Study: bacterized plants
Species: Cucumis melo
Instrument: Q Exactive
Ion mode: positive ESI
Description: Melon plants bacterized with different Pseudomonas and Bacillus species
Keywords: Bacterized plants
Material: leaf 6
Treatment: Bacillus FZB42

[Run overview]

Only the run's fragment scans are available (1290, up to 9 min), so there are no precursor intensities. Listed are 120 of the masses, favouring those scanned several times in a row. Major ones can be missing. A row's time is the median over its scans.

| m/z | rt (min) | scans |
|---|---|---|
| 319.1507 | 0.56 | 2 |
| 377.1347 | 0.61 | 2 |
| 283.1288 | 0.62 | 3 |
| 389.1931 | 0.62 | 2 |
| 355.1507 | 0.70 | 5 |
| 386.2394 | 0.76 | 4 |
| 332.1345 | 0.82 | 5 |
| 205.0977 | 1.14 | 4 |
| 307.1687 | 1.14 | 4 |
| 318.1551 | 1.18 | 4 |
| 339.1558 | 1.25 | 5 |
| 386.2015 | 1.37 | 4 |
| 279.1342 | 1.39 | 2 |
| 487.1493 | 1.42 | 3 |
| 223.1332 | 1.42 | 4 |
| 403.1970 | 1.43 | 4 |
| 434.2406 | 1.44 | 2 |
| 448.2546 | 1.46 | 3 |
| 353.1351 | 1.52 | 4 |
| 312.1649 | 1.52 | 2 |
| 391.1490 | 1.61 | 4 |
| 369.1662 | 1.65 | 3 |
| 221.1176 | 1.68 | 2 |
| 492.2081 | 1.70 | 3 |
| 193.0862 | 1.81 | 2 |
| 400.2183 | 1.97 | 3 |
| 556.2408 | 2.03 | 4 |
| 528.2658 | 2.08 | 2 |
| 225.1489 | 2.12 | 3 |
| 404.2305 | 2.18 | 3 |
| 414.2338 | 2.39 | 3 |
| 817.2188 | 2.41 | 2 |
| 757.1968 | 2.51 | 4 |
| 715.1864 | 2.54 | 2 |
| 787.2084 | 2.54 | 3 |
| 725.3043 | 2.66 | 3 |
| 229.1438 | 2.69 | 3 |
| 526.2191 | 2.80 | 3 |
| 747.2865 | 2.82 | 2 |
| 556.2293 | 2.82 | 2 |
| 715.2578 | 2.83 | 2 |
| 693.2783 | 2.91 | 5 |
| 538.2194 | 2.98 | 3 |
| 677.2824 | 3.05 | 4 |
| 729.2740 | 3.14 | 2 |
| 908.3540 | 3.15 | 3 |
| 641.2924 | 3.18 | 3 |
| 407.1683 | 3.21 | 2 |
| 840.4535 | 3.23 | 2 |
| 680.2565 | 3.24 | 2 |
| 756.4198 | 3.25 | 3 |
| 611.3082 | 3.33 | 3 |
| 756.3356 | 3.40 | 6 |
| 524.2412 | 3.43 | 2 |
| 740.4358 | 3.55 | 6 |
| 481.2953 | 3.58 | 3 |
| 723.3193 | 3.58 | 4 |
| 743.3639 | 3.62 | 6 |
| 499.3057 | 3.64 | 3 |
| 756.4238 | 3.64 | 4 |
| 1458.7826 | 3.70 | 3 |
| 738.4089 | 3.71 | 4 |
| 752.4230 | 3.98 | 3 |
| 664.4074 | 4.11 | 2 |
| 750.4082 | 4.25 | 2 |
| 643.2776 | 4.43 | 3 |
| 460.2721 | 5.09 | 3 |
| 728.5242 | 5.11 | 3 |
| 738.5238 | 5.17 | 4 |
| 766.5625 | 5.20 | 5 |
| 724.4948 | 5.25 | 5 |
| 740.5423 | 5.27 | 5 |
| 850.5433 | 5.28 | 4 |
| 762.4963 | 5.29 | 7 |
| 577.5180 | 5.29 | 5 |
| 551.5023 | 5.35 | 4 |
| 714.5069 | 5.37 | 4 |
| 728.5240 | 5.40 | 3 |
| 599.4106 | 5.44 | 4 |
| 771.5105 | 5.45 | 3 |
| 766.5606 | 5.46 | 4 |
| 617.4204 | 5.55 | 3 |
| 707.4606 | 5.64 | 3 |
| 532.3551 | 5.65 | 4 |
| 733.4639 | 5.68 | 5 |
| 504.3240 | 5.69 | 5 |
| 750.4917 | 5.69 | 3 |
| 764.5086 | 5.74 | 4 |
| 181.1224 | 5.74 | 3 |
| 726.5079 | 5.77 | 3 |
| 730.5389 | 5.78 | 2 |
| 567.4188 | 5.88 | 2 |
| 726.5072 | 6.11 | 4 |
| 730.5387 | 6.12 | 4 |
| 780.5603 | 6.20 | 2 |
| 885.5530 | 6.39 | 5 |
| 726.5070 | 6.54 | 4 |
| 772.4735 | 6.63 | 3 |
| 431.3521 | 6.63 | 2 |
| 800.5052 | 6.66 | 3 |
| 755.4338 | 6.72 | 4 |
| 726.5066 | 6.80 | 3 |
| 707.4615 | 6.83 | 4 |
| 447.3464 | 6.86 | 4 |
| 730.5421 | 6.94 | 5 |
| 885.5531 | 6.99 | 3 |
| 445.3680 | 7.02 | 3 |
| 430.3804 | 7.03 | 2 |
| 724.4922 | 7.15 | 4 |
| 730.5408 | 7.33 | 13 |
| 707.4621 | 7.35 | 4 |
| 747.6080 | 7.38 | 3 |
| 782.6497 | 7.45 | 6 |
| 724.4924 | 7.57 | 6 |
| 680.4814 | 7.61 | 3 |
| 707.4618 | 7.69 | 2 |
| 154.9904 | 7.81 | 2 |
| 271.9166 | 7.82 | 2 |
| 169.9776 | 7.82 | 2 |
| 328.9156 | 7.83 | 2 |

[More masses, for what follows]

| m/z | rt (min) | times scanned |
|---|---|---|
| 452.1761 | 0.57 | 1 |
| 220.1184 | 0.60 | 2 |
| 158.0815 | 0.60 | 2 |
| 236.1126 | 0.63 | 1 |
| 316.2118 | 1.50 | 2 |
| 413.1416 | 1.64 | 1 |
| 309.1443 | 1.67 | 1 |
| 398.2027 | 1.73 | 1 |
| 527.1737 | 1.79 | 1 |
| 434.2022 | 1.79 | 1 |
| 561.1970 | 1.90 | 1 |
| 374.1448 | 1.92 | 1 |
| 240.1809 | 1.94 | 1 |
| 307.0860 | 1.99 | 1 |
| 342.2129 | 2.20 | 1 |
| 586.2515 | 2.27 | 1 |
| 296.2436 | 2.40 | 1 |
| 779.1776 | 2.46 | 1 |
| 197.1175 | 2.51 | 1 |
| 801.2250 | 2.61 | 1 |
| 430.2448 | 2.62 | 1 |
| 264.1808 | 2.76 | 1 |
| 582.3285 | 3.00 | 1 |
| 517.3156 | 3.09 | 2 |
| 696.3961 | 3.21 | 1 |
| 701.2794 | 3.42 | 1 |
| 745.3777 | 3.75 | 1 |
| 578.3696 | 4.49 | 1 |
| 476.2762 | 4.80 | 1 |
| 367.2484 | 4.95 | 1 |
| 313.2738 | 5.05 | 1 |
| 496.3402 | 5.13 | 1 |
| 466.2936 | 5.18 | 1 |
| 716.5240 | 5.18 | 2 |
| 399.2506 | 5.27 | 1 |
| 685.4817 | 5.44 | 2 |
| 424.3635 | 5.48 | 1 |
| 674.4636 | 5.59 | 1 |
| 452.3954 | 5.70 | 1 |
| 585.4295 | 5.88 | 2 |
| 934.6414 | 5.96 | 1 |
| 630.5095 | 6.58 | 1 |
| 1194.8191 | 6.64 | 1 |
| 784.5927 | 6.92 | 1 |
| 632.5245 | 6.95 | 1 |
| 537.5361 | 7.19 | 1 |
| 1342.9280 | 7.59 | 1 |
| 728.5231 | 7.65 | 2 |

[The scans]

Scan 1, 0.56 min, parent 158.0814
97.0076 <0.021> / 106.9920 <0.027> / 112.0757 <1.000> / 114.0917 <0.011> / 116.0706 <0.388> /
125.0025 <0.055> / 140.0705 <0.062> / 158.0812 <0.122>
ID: [M+H]+ of C7H11NO3: N-acetylproline, CC(=O)N1CCCC1C(=O)O. (p = 0.92). Likely class: Carboxylic acids and derivatives.
Peak formulas, by exact mass: 112.0757 C6H10NO+ | 116.0706 C5H10NO2+ | 140.0705 C7H10NO2+ | 158.0812 precursor
Chance of each structure for C7H11NO3 [M+H]+: N-acetylproline, CC(=O)N1CCCC1C(=O)O 92% | something else 8%

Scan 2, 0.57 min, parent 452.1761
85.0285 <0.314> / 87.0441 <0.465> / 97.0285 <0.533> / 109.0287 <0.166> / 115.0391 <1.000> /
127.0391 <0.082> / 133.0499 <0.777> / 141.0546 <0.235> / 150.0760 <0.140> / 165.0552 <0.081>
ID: Tentatively COc1cc(OC2OC(COC3OCC(O)(CO)C3O)C(O)C(O)C2O)ccc1O or a related isomer (C18H26O12, [M+NH4]+). (p = 0.52).
Peak formulas, by exact mass: 85.0285 C4H5O2+ | 87.0441 C4H7O2+ | 97.0285 C5H5O2+ | 109.0287 C6H5O2+ | 115.0391 C5H7O3+ | 127.0391 C6H7O3+ | 133.0499 C5H9O4+ | 141.0546 C7H9O3+ | 150.0760 C5H12NO4+ | 165.0552 C9H9O3+
Chance of each structure for C18H26O12 [M+NH4]+: COc1cc(OC2OC(COC3OCC(O)(CO)C3O)C(O)C(O)C2O)ccc1O 32% | COc1cc(OC2OC(CO)C(O)C(O)C2OC2OCC(O)(CO)C2O)ccc1O 5% | something else 63%

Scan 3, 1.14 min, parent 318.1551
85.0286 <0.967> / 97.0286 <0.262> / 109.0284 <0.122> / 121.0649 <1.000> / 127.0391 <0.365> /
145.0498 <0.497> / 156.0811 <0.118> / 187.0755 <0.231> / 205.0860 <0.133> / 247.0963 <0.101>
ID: C14H20O7, seen as [M+NH4]+. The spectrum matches Salidroside, OCC1OC(OCCc2ccc(O)cc2)C(O)C(O)C1O (MSI level 2). Alternative with the same formula: 2-[4-(2-hydroxyethyl)phenoxy]-6-(hydroxymethyl)oxane-3,4,5-triol (OCCc1ccc(OC2OC(CO)C(O)C(O)C2O)cc1). (Organic oxygen compounds / Organooxygen compounds).
Peak formulas, by exact mass: 85.0286 C4H5O2+ | 97.0286 C5H5O2+ | 109.0284 C6H5O2+ | 121.0649 C8H9O+ | 127.0391 C6H7O3+ | 145.0498 C6H9O4+ | 187.0755 C12H11O2+ | 205.0860 C12H13O3+

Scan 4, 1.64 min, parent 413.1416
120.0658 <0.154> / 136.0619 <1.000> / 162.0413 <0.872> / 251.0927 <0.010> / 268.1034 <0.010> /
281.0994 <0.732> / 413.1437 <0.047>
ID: Likely N6-Threonylcarbamoyladenosine, CC(O)C(NC(=O)Nc1ncnc2c1ncn2C1OC(CO)C(O)C1O)C(=O)O (C15H20N6O8, [M+H]+). (p = 0.76). Likely class: Purine nucleosides.
Peak formulas, by exact mass: 120.0658 C4H10NO3+ from *NC(C(=O)O)C(C)O | 136.0619 C5H6N5+ protonated adenine | 162.0413 C6H4N5O+ | 281.0994 C10H13N6O4+ from *n1cnc2c(NC(=O)NC(C(=O)O)C(C)O)ncnc21 | 413.1437 precursor
Chance of each structure for C15H20N6O8 [M+H]+: N6-Threonylcarbamoyladenosine, CC(O)C(NC(=O)Nc1ncnc2c1ncn2C1OC(CO)C(O)C1O)C(=O)O 76% | something else 24%

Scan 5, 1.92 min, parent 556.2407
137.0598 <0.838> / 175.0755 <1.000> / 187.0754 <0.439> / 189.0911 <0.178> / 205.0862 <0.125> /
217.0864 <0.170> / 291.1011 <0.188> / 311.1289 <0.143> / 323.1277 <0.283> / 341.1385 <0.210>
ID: [M+NH4]+ of C26H34O12; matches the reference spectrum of COc1cc(C(O)C2COC(c3ccc(OC4OC(CO)C(O)C(O)C4O)c(OC)c3)C2CO)ccc1O. Stereochemistry is not determined. Compound class: Lignans, neolignans and related compounds / Lignan glycosides.
Peak formulas, by exact mass: 137.0598 C8H9O2+ | 175.0755 C11H11O2+ | 187.0754 C12H11O2+ | 189.0911 C12H13O2+ | 205.0862 C12H13O3+ | 217.0864 C13H13O3+ | 291.1011 C19H15O3+

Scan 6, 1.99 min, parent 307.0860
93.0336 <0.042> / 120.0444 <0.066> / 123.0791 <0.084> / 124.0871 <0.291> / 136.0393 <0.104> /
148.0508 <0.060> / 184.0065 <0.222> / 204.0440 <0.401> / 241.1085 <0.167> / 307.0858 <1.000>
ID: Likely Cc1cc(C)nc(NS(=O)(=O)c2ccc(NC=O)cc2)n1 (C13H14N4O3S, [M+H]+). (p = 0.73). Likely class: Benzene and substituted derivatives.
Peak formulas, by exact mass: 93.0336 C6H5O+ | 120.0444 C7H6NO+ from *c1ccc(NC=O)cc1 | 123.0791 C6H9N3+• | 124.0871 C6H10N3+ from *Nc1nc(C)cc(C)n1 | 136.0393 C7H6NO2+ | 148.0508 C7H6N3O+ | 184.0065 C7H6NO3S+ from *S(=O)(=O)c1ccc(NC=O)cc1 | 204.0440 C6H10N3O3S+ | 241.1085 C13H13N4O+ | 307.0858 precursor
Chance of each structure for C13H14N4O3S [M+H]+: Cc1cc(C)nc(NS(=O)(=O)c2ccc(NC=O)cc2)n1 73% | something else 27%

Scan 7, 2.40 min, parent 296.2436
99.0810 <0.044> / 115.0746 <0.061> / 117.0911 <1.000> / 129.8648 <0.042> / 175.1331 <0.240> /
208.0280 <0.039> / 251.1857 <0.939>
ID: Tentatively CCOCC(C)OCC(C)OCC(C)OCC(C)O (C14H30O5, [M+NH4]+). (p = 0.62). Likely class: Organooxygen compounds.
Peak formulas, by exact mass: 99.0810 C6H11O+ | 115.0746 C6H11O2+ | 117.0911 C6H13O2+ | 251.1857 C12H27O5+
Chance of each structure for C14H30O5 [M+NH4]+: CCOCC(C)OCC(C)OCC(C)OCC(C)O 62% | 2-[2-[2-(2-ethoxypropoxy)propoxy]propoxy]propan-1-ol, CCOC(C)COC(C)COC(C)COC(C)CO 6% | something else 32%

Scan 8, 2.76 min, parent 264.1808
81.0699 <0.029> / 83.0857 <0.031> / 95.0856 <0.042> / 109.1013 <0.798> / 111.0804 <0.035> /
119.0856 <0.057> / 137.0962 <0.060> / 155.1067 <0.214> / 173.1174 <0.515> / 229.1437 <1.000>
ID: Tentatively the lipid MG 9:1;O (C12H22O5, [M+NH4]+). (p = 0.57).
Peak formulas, by exact mass: 95.0856 C7H11+ | 109.1013 C8H13+ | 119.0856 C9H11+ | 137.0962 C9H13O+ | 155.1067 C9H15O2+ | 173.1174 C9H17O3+ | 229.1437 C12H21O4+

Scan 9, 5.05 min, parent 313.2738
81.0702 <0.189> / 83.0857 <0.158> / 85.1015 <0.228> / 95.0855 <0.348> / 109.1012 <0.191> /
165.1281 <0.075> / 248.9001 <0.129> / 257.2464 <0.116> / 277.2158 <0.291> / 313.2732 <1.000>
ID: Probably MG 16:0, C19H38O4, as [M+H-H2O]+. (p = 0.80).
Peak formulas, by exact mass: 81.0702 C6H9+ | 83.0857 C6H11+ | 85.1015 C6H13+ | 95.0855 C7H11+ | 109.1012 C8H13+ | 165.1281 C11H17O+ | 313.2732 precursor

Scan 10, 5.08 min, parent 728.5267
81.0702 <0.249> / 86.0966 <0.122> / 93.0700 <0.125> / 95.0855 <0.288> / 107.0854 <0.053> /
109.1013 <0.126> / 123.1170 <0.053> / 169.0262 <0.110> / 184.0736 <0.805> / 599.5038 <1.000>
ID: Level 3: PC 32:3 | C40H74NO8P | [M+H]+.
Peak formulas, by exact mass: 81.0702 C6H9+ | 86.0966 C5H12N+ | 93.0700 C7H9+ | 95.0855 C7H11+ | 107.0854 C8H11+ | 109.1013 C8H13+ | 123.1170 C9H15+ | 169.0262 C4H10O5P+ | 184.0736 C5H15NO4P+ | 599.5038 C39H67O4+

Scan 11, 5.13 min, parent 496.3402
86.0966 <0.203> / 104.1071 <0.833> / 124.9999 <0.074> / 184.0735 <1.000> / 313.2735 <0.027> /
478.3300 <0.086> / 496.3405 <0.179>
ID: Level 3: LPC 16:0 | C24H50NO7P | [M+H]+.
Peak formulas, by exact mass: 86.0966 C5H12N+ | 104.1071 C5H14NO+ | 124.9999 C2H6O4P+ | 184.0735 C5H15NO4P+ | 478.3300 C24H49NO6P+ | 496.3405 precursor

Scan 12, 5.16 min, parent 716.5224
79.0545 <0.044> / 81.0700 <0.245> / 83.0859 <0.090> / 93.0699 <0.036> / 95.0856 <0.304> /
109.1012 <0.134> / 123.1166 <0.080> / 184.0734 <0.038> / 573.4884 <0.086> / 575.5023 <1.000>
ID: phosphatidylethanolamine; PE 34:2; C39H74NO8P; [M+H]+.
Peak formulas, by exact mass: 79.0545 C6H7+ | 81.0700 C6H9+ | 83.0859 C6H11+ | 95.0856 C7H11+ | 109.1012 C8H13+ | 123.1166 C9H15+ | 573.4884 C37H65O4+ | 575.5023 C37H67O4+

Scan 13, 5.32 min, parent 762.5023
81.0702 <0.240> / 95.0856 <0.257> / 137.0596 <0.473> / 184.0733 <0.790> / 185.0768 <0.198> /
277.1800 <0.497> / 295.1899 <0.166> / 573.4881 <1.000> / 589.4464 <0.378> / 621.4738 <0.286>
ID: Tentatively the lipid PE 36:4 (C41H74NO8P, [M+Na]+). This ion alone may not settle the call. (p = 0.58).
Peak formulas, by exact mass: 81.0702 C6H9+ | 95.0856 C7H11+ | 137.0596 C8H9O2+ | 277.1800 C17H25O3+ | 295.1899 C17H27O4+

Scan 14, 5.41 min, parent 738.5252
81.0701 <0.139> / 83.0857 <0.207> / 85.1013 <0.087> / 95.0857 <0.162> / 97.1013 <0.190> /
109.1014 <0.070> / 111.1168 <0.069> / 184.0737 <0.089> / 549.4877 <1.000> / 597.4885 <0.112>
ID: [M+NH4]+ of PG 32:1, C38H73O10P (rule-based lipid annotation). Only the total of carbons and double bonds is known.
Peak formulas, by exact mass: 81.0701 C6H9+ | 83.0857 C6H11+ | 85.1013 C6H13+ | 95.0857 C7H11+ | 97.1013 C7H13+ | 109.1014 C8H13+ | 111.1168 C8H15+ | 549.4877 C35H65O4+

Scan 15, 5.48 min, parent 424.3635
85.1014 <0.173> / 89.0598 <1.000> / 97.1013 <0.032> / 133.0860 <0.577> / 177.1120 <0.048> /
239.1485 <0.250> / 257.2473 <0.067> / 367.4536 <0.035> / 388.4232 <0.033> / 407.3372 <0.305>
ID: Likely Laureth-5, CCCCCCCCCCCCOCCOCCOCCOCCOCCO or a close isomer (C22H46O6, [M+NH4]+). (p = 0.81). Likely class: Organooxygen compounds.
Peak formulas, by exact mass: 85.1014 C6H13+ | 239.1485 C10H23O6+ | 407.3372 C22H47O6+

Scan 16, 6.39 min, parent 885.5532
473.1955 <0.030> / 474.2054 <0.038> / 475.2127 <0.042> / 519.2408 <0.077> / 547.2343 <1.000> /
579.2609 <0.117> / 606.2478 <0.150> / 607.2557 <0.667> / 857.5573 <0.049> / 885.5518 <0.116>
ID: Tentatively Pheophytin-b, C=Cc1c(C)c2cc3nc(c4c5[nH]c(cc6nc(cc1[nH]2)C(C=O)=C6CC)c(C)c5C(=O)C4C(=O)OC)C(CCC(=O)OCC=C(C)CCCC(C)CCCC(C)CCCC(C)C)C3C or a related isomer (C55H72N4O6, [M+H]+). (p = 0.67). Likely class: Tetrapyrroles and derivatives.
Peak formulas, by exact mass: 547.2343 C33H31N4O4+ | 579.2609 C34H35N4O5+ | 606.2478 C35H34N4O6+• | 607.2557 C35H35N4O6+ | 857.5573 C54H73N4O5+ | 885.5518 precursor

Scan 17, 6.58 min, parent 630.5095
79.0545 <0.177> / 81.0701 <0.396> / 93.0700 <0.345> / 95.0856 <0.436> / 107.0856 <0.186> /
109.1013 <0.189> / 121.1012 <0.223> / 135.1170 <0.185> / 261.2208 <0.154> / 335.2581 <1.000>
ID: diacylglycerol; DG 18:3_18:3; C39H64O5; [M+NH4]+.
Peak formulas, by exact mass: 79.0545 C6H7+ | 81.0701 C6H9+ | 93.0700 C7H9+ | 95.0856 C7H11+ | 107.0856 C8H11+ | 109.1013 C8H13+ | 121.1012 C9H13+ | 135.1170 C10H15+ | 261.2208 C18H29O+ | 335.2581 C21H35O3+

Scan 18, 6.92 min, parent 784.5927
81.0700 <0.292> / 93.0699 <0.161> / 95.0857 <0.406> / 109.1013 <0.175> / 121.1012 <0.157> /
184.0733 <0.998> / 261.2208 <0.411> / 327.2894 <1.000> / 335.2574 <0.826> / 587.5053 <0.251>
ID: Fragments are those of a monogalactosyldiacylglycerol. Mass fits MGDG 17:0_18:3, C44H78O10, as [M+NH4]+.
Peak formulas, by exact mass: 81.0700 C6H9+ | 93.0699 C7H9+ | 95.0857 C7H11+ | 109.1013 C8H13+ | 121.1012 C9H13+ | 261.2208 C18H29O+ | 327.2894 C20H39O3+ | 335.2574 C21H35O3+ | 587.5053 C38H67O4+

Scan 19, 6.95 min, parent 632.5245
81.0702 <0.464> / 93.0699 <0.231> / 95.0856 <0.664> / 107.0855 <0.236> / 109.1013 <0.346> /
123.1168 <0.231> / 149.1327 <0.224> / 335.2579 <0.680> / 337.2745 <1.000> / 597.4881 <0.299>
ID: Fragments are those of a diacylglycerol. Mass fits DG 18:2_18:3, C39H66O5, as [M+NH4]+. Double-bond positions are not determined.
Peak formulas, by exact mass: 81.0702 C6H9+ | 93.0699 C7H9+ | 95.0856 C7H11+ | 107.0855 C8H11+ | 109.1013 C8H13+ | 123.1168 C9H15+ | 149.1327 C11H17+ | 335.2579 C21H35O3+ | 337.2745 C21H37O3+ | 597.4881 C39H65O4+

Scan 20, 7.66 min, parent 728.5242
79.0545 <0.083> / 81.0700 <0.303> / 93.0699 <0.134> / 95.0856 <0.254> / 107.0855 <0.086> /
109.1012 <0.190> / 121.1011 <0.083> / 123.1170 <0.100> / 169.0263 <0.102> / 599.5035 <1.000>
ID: Likely CCCCCC=CCC=CCCCCCCCC(=O)OCC(COP(=O)(O)OC)OC(=O)CCCCCCCC=CCC=CCCCCC or a close isomer (C40H71O8P, [M+NH4]+). (p = 0.74). Likely class: Glycerophospholipids.
Peak formulas, by exact mass: 79.0545 C6H7+ | 81.0700 C6H9+ | 93.0699 C7H9+ | 95.0856 C7H11+ | 107.0855 C8H11+ | 109.1012 C8H13+ | 121.1011 C9H13+ | 123.1170 C9H15+ | 169.0263 C4H10O5P+ | 599.5035 C39H67O4+

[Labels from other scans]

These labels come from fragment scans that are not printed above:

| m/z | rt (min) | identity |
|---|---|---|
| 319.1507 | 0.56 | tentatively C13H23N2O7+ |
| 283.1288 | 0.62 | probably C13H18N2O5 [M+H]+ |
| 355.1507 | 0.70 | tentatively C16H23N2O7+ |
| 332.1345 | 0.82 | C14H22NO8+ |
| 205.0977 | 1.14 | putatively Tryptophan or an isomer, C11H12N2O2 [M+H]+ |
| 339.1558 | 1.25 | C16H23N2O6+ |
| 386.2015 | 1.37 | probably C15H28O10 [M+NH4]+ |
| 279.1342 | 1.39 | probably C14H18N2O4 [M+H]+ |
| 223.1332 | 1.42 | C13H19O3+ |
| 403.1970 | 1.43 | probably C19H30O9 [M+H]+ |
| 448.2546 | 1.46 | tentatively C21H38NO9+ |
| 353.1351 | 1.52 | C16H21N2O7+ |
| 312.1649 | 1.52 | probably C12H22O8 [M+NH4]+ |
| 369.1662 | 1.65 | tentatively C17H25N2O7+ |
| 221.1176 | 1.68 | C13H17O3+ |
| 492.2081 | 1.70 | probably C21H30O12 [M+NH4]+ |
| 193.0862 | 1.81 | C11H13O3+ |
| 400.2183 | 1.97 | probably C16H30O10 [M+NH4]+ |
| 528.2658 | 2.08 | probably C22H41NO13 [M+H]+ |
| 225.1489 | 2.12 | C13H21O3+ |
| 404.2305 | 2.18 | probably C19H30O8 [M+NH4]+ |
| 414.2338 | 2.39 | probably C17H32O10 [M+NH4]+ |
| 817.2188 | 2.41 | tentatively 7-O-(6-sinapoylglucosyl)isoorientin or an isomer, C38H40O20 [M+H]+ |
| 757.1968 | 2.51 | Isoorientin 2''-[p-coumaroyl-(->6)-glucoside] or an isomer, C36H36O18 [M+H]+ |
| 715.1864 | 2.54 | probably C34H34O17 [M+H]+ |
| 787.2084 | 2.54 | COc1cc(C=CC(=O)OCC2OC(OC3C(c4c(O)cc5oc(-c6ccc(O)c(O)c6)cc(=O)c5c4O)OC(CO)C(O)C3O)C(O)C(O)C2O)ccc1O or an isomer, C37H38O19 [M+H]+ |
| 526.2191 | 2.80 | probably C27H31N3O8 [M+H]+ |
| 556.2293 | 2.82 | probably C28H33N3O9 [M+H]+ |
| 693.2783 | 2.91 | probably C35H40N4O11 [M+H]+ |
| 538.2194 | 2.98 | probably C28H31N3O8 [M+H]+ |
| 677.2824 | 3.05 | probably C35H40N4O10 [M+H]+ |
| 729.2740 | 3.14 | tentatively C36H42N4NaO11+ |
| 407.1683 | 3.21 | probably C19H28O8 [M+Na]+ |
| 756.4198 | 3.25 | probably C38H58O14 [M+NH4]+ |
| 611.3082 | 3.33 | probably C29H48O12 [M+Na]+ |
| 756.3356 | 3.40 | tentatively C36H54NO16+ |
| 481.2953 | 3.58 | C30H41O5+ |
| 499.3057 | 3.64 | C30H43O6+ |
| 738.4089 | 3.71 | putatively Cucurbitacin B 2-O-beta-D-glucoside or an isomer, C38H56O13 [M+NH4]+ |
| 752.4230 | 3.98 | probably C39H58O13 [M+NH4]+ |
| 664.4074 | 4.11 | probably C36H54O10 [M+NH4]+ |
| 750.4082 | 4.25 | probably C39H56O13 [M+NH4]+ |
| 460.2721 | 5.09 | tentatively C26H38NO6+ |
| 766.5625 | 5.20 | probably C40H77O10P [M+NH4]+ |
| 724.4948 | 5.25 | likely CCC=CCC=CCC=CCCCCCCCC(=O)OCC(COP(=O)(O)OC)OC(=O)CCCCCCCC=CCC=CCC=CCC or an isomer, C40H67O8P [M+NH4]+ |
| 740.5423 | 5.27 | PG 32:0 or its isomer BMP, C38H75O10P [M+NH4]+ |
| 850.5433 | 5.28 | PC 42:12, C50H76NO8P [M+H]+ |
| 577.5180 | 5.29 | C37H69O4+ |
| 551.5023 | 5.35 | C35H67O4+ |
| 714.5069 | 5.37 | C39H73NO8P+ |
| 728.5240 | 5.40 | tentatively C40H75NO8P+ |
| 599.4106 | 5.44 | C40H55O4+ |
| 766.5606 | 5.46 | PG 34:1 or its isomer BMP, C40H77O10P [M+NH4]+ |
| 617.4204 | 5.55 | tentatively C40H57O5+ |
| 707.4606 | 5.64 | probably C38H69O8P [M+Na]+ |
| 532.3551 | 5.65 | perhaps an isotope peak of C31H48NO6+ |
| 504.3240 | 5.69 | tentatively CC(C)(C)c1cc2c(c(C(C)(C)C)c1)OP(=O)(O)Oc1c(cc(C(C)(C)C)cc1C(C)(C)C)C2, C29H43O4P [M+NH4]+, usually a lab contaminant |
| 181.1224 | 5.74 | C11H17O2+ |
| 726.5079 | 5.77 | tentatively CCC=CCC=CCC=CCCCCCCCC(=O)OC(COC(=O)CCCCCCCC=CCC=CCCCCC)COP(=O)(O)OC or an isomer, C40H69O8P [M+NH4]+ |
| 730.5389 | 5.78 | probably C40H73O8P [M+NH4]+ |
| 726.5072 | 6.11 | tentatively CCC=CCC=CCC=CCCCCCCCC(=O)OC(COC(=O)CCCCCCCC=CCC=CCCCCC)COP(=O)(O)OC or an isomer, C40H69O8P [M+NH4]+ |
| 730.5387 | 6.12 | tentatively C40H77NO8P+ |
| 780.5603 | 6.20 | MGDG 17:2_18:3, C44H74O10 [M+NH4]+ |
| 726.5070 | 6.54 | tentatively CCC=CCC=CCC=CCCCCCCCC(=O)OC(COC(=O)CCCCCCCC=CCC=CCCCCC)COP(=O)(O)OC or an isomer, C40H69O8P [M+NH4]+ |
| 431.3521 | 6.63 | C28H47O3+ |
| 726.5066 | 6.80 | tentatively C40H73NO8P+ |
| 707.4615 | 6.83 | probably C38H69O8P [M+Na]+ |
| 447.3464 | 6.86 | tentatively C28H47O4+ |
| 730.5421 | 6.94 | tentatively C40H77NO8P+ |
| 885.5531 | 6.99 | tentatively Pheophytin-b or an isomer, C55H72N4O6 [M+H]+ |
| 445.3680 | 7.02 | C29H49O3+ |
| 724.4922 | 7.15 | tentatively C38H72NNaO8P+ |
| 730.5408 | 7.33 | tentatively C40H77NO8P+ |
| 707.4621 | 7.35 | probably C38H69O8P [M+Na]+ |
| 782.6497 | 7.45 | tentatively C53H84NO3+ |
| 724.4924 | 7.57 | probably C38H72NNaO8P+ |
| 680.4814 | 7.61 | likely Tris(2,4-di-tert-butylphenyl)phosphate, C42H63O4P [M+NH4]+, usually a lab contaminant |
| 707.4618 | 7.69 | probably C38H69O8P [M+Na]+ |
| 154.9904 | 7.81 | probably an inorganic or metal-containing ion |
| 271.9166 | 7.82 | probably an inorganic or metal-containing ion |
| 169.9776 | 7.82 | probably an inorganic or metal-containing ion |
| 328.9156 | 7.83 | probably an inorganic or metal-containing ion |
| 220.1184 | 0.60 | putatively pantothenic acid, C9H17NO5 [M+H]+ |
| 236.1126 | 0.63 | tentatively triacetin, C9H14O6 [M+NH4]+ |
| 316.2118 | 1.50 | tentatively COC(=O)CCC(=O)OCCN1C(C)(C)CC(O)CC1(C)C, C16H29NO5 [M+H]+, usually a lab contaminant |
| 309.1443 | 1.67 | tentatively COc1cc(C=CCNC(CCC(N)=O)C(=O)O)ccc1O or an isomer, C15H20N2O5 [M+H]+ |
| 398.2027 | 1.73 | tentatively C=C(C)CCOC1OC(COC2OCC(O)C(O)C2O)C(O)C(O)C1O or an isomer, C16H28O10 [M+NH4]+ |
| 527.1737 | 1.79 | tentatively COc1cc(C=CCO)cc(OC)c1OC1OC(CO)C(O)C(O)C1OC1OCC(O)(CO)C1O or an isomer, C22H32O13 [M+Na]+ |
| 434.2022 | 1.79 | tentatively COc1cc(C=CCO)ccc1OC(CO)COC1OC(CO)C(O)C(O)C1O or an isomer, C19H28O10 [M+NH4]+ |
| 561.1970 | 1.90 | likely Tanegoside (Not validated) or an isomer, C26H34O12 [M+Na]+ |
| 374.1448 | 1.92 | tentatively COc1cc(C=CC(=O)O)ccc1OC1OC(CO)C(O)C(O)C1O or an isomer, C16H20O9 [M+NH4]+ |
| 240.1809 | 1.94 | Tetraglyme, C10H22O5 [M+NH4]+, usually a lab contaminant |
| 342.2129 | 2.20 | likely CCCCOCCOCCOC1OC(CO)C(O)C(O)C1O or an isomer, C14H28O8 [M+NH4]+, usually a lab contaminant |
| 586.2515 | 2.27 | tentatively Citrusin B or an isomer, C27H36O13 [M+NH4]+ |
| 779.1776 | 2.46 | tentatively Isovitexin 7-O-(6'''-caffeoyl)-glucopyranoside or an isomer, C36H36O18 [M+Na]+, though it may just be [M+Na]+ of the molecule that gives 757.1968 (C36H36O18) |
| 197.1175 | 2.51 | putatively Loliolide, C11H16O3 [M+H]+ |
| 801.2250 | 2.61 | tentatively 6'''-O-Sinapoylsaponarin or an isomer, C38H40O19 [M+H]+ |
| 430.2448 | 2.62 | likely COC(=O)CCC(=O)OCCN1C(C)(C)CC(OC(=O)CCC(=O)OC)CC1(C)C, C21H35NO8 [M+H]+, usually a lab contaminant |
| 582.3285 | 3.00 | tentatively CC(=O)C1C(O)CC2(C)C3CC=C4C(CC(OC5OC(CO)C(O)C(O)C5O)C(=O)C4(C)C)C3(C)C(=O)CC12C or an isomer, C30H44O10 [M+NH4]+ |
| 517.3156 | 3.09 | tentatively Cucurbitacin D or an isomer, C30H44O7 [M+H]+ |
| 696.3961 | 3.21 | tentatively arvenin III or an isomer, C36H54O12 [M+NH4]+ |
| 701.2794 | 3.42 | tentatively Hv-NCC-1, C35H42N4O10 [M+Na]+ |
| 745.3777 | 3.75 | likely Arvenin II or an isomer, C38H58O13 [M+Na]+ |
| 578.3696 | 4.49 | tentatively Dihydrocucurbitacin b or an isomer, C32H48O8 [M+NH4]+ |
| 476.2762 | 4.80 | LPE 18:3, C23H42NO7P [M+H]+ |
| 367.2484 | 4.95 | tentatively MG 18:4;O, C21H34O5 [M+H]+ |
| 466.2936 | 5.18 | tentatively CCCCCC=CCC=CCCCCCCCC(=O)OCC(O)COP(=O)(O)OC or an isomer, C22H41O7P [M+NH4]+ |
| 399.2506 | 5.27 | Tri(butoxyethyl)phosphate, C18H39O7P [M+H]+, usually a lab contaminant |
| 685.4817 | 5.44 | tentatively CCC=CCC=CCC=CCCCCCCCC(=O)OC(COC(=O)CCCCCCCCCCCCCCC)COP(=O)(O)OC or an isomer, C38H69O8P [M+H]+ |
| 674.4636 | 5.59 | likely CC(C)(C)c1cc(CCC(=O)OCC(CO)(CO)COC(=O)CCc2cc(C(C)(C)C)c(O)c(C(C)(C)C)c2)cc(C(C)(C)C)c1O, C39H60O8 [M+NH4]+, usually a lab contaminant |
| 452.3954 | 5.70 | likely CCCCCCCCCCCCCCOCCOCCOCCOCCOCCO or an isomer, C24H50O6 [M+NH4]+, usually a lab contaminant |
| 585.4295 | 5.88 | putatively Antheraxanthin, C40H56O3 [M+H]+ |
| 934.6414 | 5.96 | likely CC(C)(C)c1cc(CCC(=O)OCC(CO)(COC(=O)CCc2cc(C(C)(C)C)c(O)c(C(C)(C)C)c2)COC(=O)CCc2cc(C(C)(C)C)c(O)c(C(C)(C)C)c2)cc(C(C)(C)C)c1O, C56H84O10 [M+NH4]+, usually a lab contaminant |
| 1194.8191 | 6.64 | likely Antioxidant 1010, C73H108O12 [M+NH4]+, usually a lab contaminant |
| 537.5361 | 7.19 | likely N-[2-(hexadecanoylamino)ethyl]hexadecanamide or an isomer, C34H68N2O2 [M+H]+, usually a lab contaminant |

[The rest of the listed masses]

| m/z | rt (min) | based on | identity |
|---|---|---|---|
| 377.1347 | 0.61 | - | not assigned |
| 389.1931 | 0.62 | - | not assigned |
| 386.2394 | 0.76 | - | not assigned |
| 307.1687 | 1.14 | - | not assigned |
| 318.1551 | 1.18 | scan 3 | putatively Salidroside or an isomer, C14H20O7 [M+NH4]+ |
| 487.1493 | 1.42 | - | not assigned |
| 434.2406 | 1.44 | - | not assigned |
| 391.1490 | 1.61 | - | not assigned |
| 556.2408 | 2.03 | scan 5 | putatively COc1cc(C(O)C2COC(c3ccc(OC4OC(CO)C(O)C(O)C4O)c(OC)c3)C2CO)ccc1O or an isomer, C26H34O12 [M+NH4]+ |
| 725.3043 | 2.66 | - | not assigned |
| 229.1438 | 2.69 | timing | probably [M+H-H2O]+ of the molecule that gives 264.1808 (tentatively MG 9:1;O) |
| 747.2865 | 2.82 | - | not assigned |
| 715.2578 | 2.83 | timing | probably [M+Na]+ of the molecule that gives 693.2783 (C35H40N4O11) |
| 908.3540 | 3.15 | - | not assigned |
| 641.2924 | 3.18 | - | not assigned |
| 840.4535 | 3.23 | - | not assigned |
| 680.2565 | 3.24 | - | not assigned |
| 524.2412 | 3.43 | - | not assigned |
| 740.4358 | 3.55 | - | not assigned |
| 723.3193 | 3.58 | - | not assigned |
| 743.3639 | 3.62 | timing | probably [M+Na]+ of the molecule that gives 738.4089 (putatively Cucurbitacin B 2-O-beta-D-glucoside or an isomer) |
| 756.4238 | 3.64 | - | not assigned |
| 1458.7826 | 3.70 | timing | probably [2M+NH4]+ of the molecule that gives 738.4089 (putatively Cucurbitacin B 2-O-beta-D-glucoside or an isomer) |
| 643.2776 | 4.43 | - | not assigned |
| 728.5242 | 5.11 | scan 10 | PC 32:3, C40H74NO8P [M+H]+ |
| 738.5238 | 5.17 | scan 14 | PG 32:1 or its isomer BMP, C38H73O10P [M+NH4]+ |
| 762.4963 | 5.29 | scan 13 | tentatively PE 36:4, C41H74NO8P [M+Na]+ |
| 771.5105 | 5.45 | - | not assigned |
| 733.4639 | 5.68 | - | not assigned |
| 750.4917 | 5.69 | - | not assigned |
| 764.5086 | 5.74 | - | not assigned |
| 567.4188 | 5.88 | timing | probably [M+H-H2O]+ of the molecule that gives 585.4295 (putatively Antheraxanthin) |
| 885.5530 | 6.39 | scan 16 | tentatively Pheophytin-b or an isomer, C55H72N4O6 [M+H]+ |
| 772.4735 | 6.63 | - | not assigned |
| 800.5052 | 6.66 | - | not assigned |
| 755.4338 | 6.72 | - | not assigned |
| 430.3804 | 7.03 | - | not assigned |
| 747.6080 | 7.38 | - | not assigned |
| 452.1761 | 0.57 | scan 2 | tentatively COc1cc(OC2OC(COC3OCC(O)(CO)C3O)C(O)C(O)C2O)ccc1O or an isomer, C18H26O12 [M+NH4]+ |
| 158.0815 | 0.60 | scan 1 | N-acetylproline, C7H11NO3 [M+H]+ |
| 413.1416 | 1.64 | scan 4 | likely N6-Threonylcarbamoyladenosine, C15H20N6O8 [M+H]+ |
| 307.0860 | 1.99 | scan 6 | likely Cc1cc(C)nc(NS(=O)(=O)c2ccc(NC=O)cc2)n1, C13H14N4O3S [M+H]+ |
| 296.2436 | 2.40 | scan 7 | tentatively CCOCC(C)OCC(C)OCC(C)OCC(C)O, C14H30O5 [M+NH4]+, usually a lab contaminant |
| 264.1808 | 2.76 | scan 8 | tentatively MG 9:1;O, C12H22O5 [M+NH4]+ |
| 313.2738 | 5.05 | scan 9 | likely MG 16:0, C19H38O4 [M+H-H2O]+ |
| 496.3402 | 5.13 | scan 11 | LPC 16:0, C24H50NO7P [M+H]+ |
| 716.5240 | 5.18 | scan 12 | PE 34:2, C39H74NO8P [M+H]+ |
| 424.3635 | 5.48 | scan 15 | likely Laureth-5 or an isomer, C22H46O6 [M+NH4]+, usually a lab contaminant |
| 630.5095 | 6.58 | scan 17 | DG 18:3_18:3, C39H64O5 [M+NH4]+ |
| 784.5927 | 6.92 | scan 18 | MGDG 17:0_18:3, C44H78O10 [M+NH4]+ |
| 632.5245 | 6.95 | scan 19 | DG 18:2_18:3, C39H66O5 [M+NH4]+ |
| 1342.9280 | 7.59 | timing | probably [2M+NH4]+ of the molecule that gives 680.4814 (likely Tris(2,4-di-tert-butylphenyl)phosphate), usually a lab contaminant |
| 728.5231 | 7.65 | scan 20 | likely CCCCCC=CCC=CCCCCCCCC(=O)OCC(COP(=O)(O)OC)OC(=O)CCCCCCCC=CCC=CCCCCC or an isomer, C40H71O8P [M+NH4]+ |

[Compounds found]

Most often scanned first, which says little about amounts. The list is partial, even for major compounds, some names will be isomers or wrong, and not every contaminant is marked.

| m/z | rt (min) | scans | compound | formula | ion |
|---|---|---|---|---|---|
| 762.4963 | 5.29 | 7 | tentatively PE 36:4 | C41H74NO8P | [M+Na]+ |
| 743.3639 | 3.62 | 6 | putatively Cucurbitacin B 2-O-beta-D-glucoside or an isomer | C38H56O13 | probably [M+Na]+ |
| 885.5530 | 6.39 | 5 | tentatively Pheophytin-b or an isomer | C55H72N4O6 | [M+H]+ |
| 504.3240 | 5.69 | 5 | tentatively CC(C)(C)c1cc2c(c(C(C)(C)C)c1)OP(=O)(O)Oc1c(cc(C(C)(C)C)cc1C(C)(C)C)C2, usually a lab contaminant | C29H43O4P | [M+NH4]+ |
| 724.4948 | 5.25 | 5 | likely CCC=CCC=CCC=CCCCCCCCC(=O)OCC(COP(=O)(O)OC)OC(=O)CCCCCCCC=CCC=CCC=CCC or an isomer | C40H67O8P | [M+NH4]+ |
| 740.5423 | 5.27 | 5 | PG 32:0 or its isomer BMP | C38H75O10P | [M+NH4]+ |
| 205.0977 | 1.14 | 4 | putatively Tryptophan or an isomer | C11H12N2O2 | [M+H]+ |
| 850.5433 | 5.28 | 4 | PC 42:12 | C50H76NO8P | [M+H]+ |
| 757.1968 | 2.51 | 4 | Isoorientin 2''-[p-coumaroyl-(->6)-glucoside] or an isomer | C36H36O18 | [M+H]+ |
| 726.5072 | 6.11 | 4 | tentatively CCC=CCC=CCC=CCCCCCCCC(=O)OC(COC(=O)CCCCCCCC=CCC=CCCCCC)COP(=O)(O)OC or an isomer | C40H69O8P | [M+NH4]+ |
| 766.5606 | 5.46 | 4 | PG 34:1 or its isomer BMP | C40H77O10P | [M+NH4]+ |
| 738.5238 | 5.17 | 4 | PG 32:1 or its isomer BMP | C38H73O10P | [M+NH4]+ |
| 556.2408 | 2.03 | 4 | putatively COc1cc(C(O)C2COC(c3ccc(OC4OC(CO)C(O)C(O)C4O)c(OC)c3)C2CO)ccc1O or an isomer | C26H34O12 | [M+NH4]+ |
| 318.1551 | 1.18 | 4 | putatively Salidroside or an isomer | C14H20O7 | [M+NH4]+ |
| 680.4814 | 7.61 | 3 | likely Tris(2,4-di-tert-butylphenyl)phosphate, usually a lab contaminant | C42H63O4P | [M+NH4]+ |
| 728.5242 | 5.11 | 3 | PC 32:3 | C40H74NO8P | [M+H]+ |
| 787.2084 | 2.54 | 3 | COc1cc(C=CC(=O)OCC2OC(OC3C(c4c(O)cc5oc(-c6ccc(O)c(O)c6)cc(=O)c5c4O)OC(CO)C(O)C3O)C(O)C(O)C2O)ccc1O or an isomer | C37H38O19 | [M+H]+ |
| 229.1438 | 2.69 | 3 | tentatively MG 9:1;O | C12H22O5 | probably [M+H-H2O]+ |
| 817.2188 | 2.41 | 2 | tentatively 7-O-(6-sinapoylglucosyl)isoorientin or an isomer | C38H40O20 | [M+H]+ |
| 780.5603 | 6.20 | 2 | MGDG 17:2_18:3 | C44H74O10 | [M+NH4]+ |
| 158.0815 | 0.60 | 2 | N-acetylproline | C7H11NO3 | [M+H]+ |
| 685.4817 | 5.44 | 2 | tentatively CCC=CCC=CCC=CCCCCCCCC(=O)OC(COC(=O)CCCCCCCCCCCCCCC)COP(=O)(O)OC or an isomer | C38H69O8P | [M+H]+ |
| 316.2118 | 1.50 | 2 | tentatively COC(=O)CCC(=O)OCCN1C(C)(C)CC(O)CC1(C)C, usually a lab contaminant | C16H29NO5 | [M+H]+ |
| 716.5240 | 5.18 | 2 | PE 34:2 | C39H74NO8P | [M+H]+ |
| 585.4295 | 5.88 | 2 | putatively Antheraxanthin | C40H56O3 | [M+H]+ |
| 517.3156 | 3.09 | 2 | tentatively Cucurbitacin D or an isomer | C30H44O7 | [M+H]+ |
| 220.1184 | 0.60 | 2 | putatively pantothenic acid | C9H17NO5 | [M+H]+ |
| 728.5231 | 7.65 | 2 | likely CCCCCC=CCC=CCCCCCCCC(=O)OCC(COP(=O)(O)OC)OC(=O)CCCCCCCC=CCC=CCCCCC or an isomer | C40H71O8P | [M+NH4]+ |
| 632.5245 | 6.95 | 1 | DG 18:2_18:3 | C39H66O5 | [M+NH4]+ |
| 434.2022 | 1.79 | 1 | tentatively COc1cc(C=CCO)ccc1OC(CO)COC1OC(CO)C(O)C(O)C1O or an isomer | C19H28O10 | [M+NH4]+ |
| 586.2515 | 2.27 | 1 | tentatively Citrusin B or an isomer | C27H36O13 | [M+NH4]+ |
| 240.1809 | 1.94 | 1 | Tetraglyme, usually a lab contaminant | C10H22O5 | [M+NH4]+ |
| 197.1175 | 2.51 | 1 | putatively Loliolide | C11H16O3 | [M+H]+ |
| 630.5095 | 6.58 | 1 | DG 18:3_18:3 | C39H64O5 | [M+NH4]+ |
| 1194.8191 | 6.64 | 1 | likely Antioxidant 1010, usually a lab contaminant | C73H108O12 | [M+NH4]+ |
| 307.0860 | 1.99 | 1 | likely Cc1cc(C)nc(NS(=O)(=O)c2ccc(NC=O)cc2)n1 | C13H14N4O3S | [M+H]+ |
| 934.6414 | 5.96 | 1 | likely CC(C)(C)c1cc(CCC(=O)OCC(CO)(COC(=O)CCc2cc(C(C)(C)C)c(O)c(C(C)(C)C)c2)COC(=O)CCc2cc(C(C)(C)C)c(O)c(C(C)(C)C)c2)cc(C(C)(C)C)c1O, usually a lab contaminant | C56H84O10 | [M+NH4]+ |
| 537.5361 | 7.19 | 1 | likely N-[2-(hexadecanoylamino)ethyl]hexadecanamide or an isomer, usually a lab contaminant | C34H68N2O2 | [M+H]+ |
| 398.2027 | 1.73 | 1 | tentatively C=C(C)CCOC1OC(COC2OCC(O)C(O)C2O)C(O)C(O)C1O or an isomer | C16H28O10 | [M+NH4]+ |
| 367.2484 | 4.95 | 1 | tentatively MG 18:4;O | C21H34O5 | [M+H]+ |
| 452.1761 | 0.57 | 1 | tentatively COc1cc(OC2OC(COC3OCC(O)(CO)C3O)C(O)C(O)C2O)ccc1O or an isomer | C18H26O12 | [M+NH4]+ |
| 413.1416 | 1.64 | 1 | likely N6-Threonylcarbamoyladenosine | C15H20N6O8 | [M+H]+ |
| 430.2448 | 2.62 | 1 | likely COC(=O)CCC(=O)OCCN1C(C)(C)CC(OC(=O)CCC(=O)OC)CC1(C)C, usually a lab contaminant | C21H35NO8 | [M+H]+ |
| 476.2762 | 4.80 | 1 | LPE 18:3 | C23H42NO7P | [M+H]+ |
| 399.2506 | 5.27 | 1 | Tri(butoxyethyl)phosphate, usually a lab contaminant | C18H39O7P | [M+H]+ |
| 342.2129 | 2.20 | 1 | likely CCCCOCCOCCOC1OC(CO)C(O)C(O)C1O or an isomer, usually a lab contaminant | C14H28O8 | [M+NH4]+ |
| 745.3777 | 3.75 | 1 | likely Arvenin II or an isomer | C38H58O13 | [M+Na]+ |
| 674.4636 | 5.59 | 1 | likely CC(C)(C)c1cc(CCC(=O)OCC(CO)(CO)COC(=O)CCc2cc(C(C)(C)C)c(O)c(C(C)(C)C)c2)cc(C(C)(C)C)c1O, usually a lab contaminant | C39H60O8 | [M+NH4]+ |
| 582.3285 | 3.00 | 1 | tentatively CC(=O)C1C(O)CC2(C)C3CC=C4C(CC(OC5OC(CO)C(O)C(O)C5O)C(=O)C4(C)C)C3(C)C(=O)CC12C or an isomer | C30H44O10 | [M+NH4]+ |
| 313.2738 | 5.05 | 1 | likely MG 16:0 | C19H38O4 | [M+H-H2O]+ |
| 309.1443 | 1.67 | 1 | tentatively COc1cc(C=CCNC(CCC(N)=O)C(=O)O)ccc1O or an isomer | C15H20N2O5 | [M+H]+ |
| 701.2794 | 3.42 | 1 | tentatively Hv-NCC-1 | C35H42N4O10 | [M+Na]+ |
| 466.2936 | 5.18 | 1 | tentatively CCCCCC=CCC=CCCCCCCCC(=O)OCC(O)COP(=O)(O)OC or an isomer | C22H41O7P | [M+NH4]+ |
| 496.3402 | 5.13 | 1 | LPC 16:0 | C24H50NO7P | [M+H]+ |
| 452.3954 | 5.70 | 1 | likely CCCCCCCCCCCCCCOCCOCCOCCOCCOCCO or an isomer, usually a lab contaminant | C24H50O6 | [M+NH4]+ |
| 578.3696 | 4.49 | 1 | tentatively Dihydrocucurbitacin b or an isomer | C32H48O8 | [M+NH4]+ |
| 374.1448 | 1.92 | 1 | tentatively COc1cc(C=CC(=O)O)ccc1OC1OC(CO)C(O)C(O)C1O or an isomer | C16H20O9 | [M+NH4]+ |
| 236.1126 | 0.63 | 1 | tentatively triacetin | C9H14O6 | [M+NH4]+ |
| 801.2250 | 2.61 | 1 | tentatively 6'''-O-Sinapoylsaponarin or an isomer | C38H40O19 | [M+H]+ |
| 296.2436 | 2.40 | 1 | tentatively CCOCC(C)OCC(C)OCC(C)OCC(C)O, usually a lab contaminant | C14H30O5 | [M+NH4]+ |
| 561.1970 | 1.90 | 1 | likely Tanegoside (Not validated) or an isomer | C26H34O12 | [M+Na]+ |
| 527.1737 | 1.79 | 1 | tentatively COc1cc(C=CCO)cc(OC)c1OC1OC(CO)C(O)C(O)C1OC1OCC(O)(CO)C1O or an isomer | C22H32O13 | [M+Na]+ |
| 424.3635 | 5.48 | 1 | likely Laureth-5 or an isomer, usually a lab contaminant | C22H46O6 | [M+NH4]+ |
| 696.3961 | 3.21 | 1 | tentatively arvenin III or an isomer | C36H54O12 | [M+NH4]+ |
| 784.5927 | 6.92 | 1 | MGDG 17:0_18:3 | C44H78O10 | [M+NH4]+ |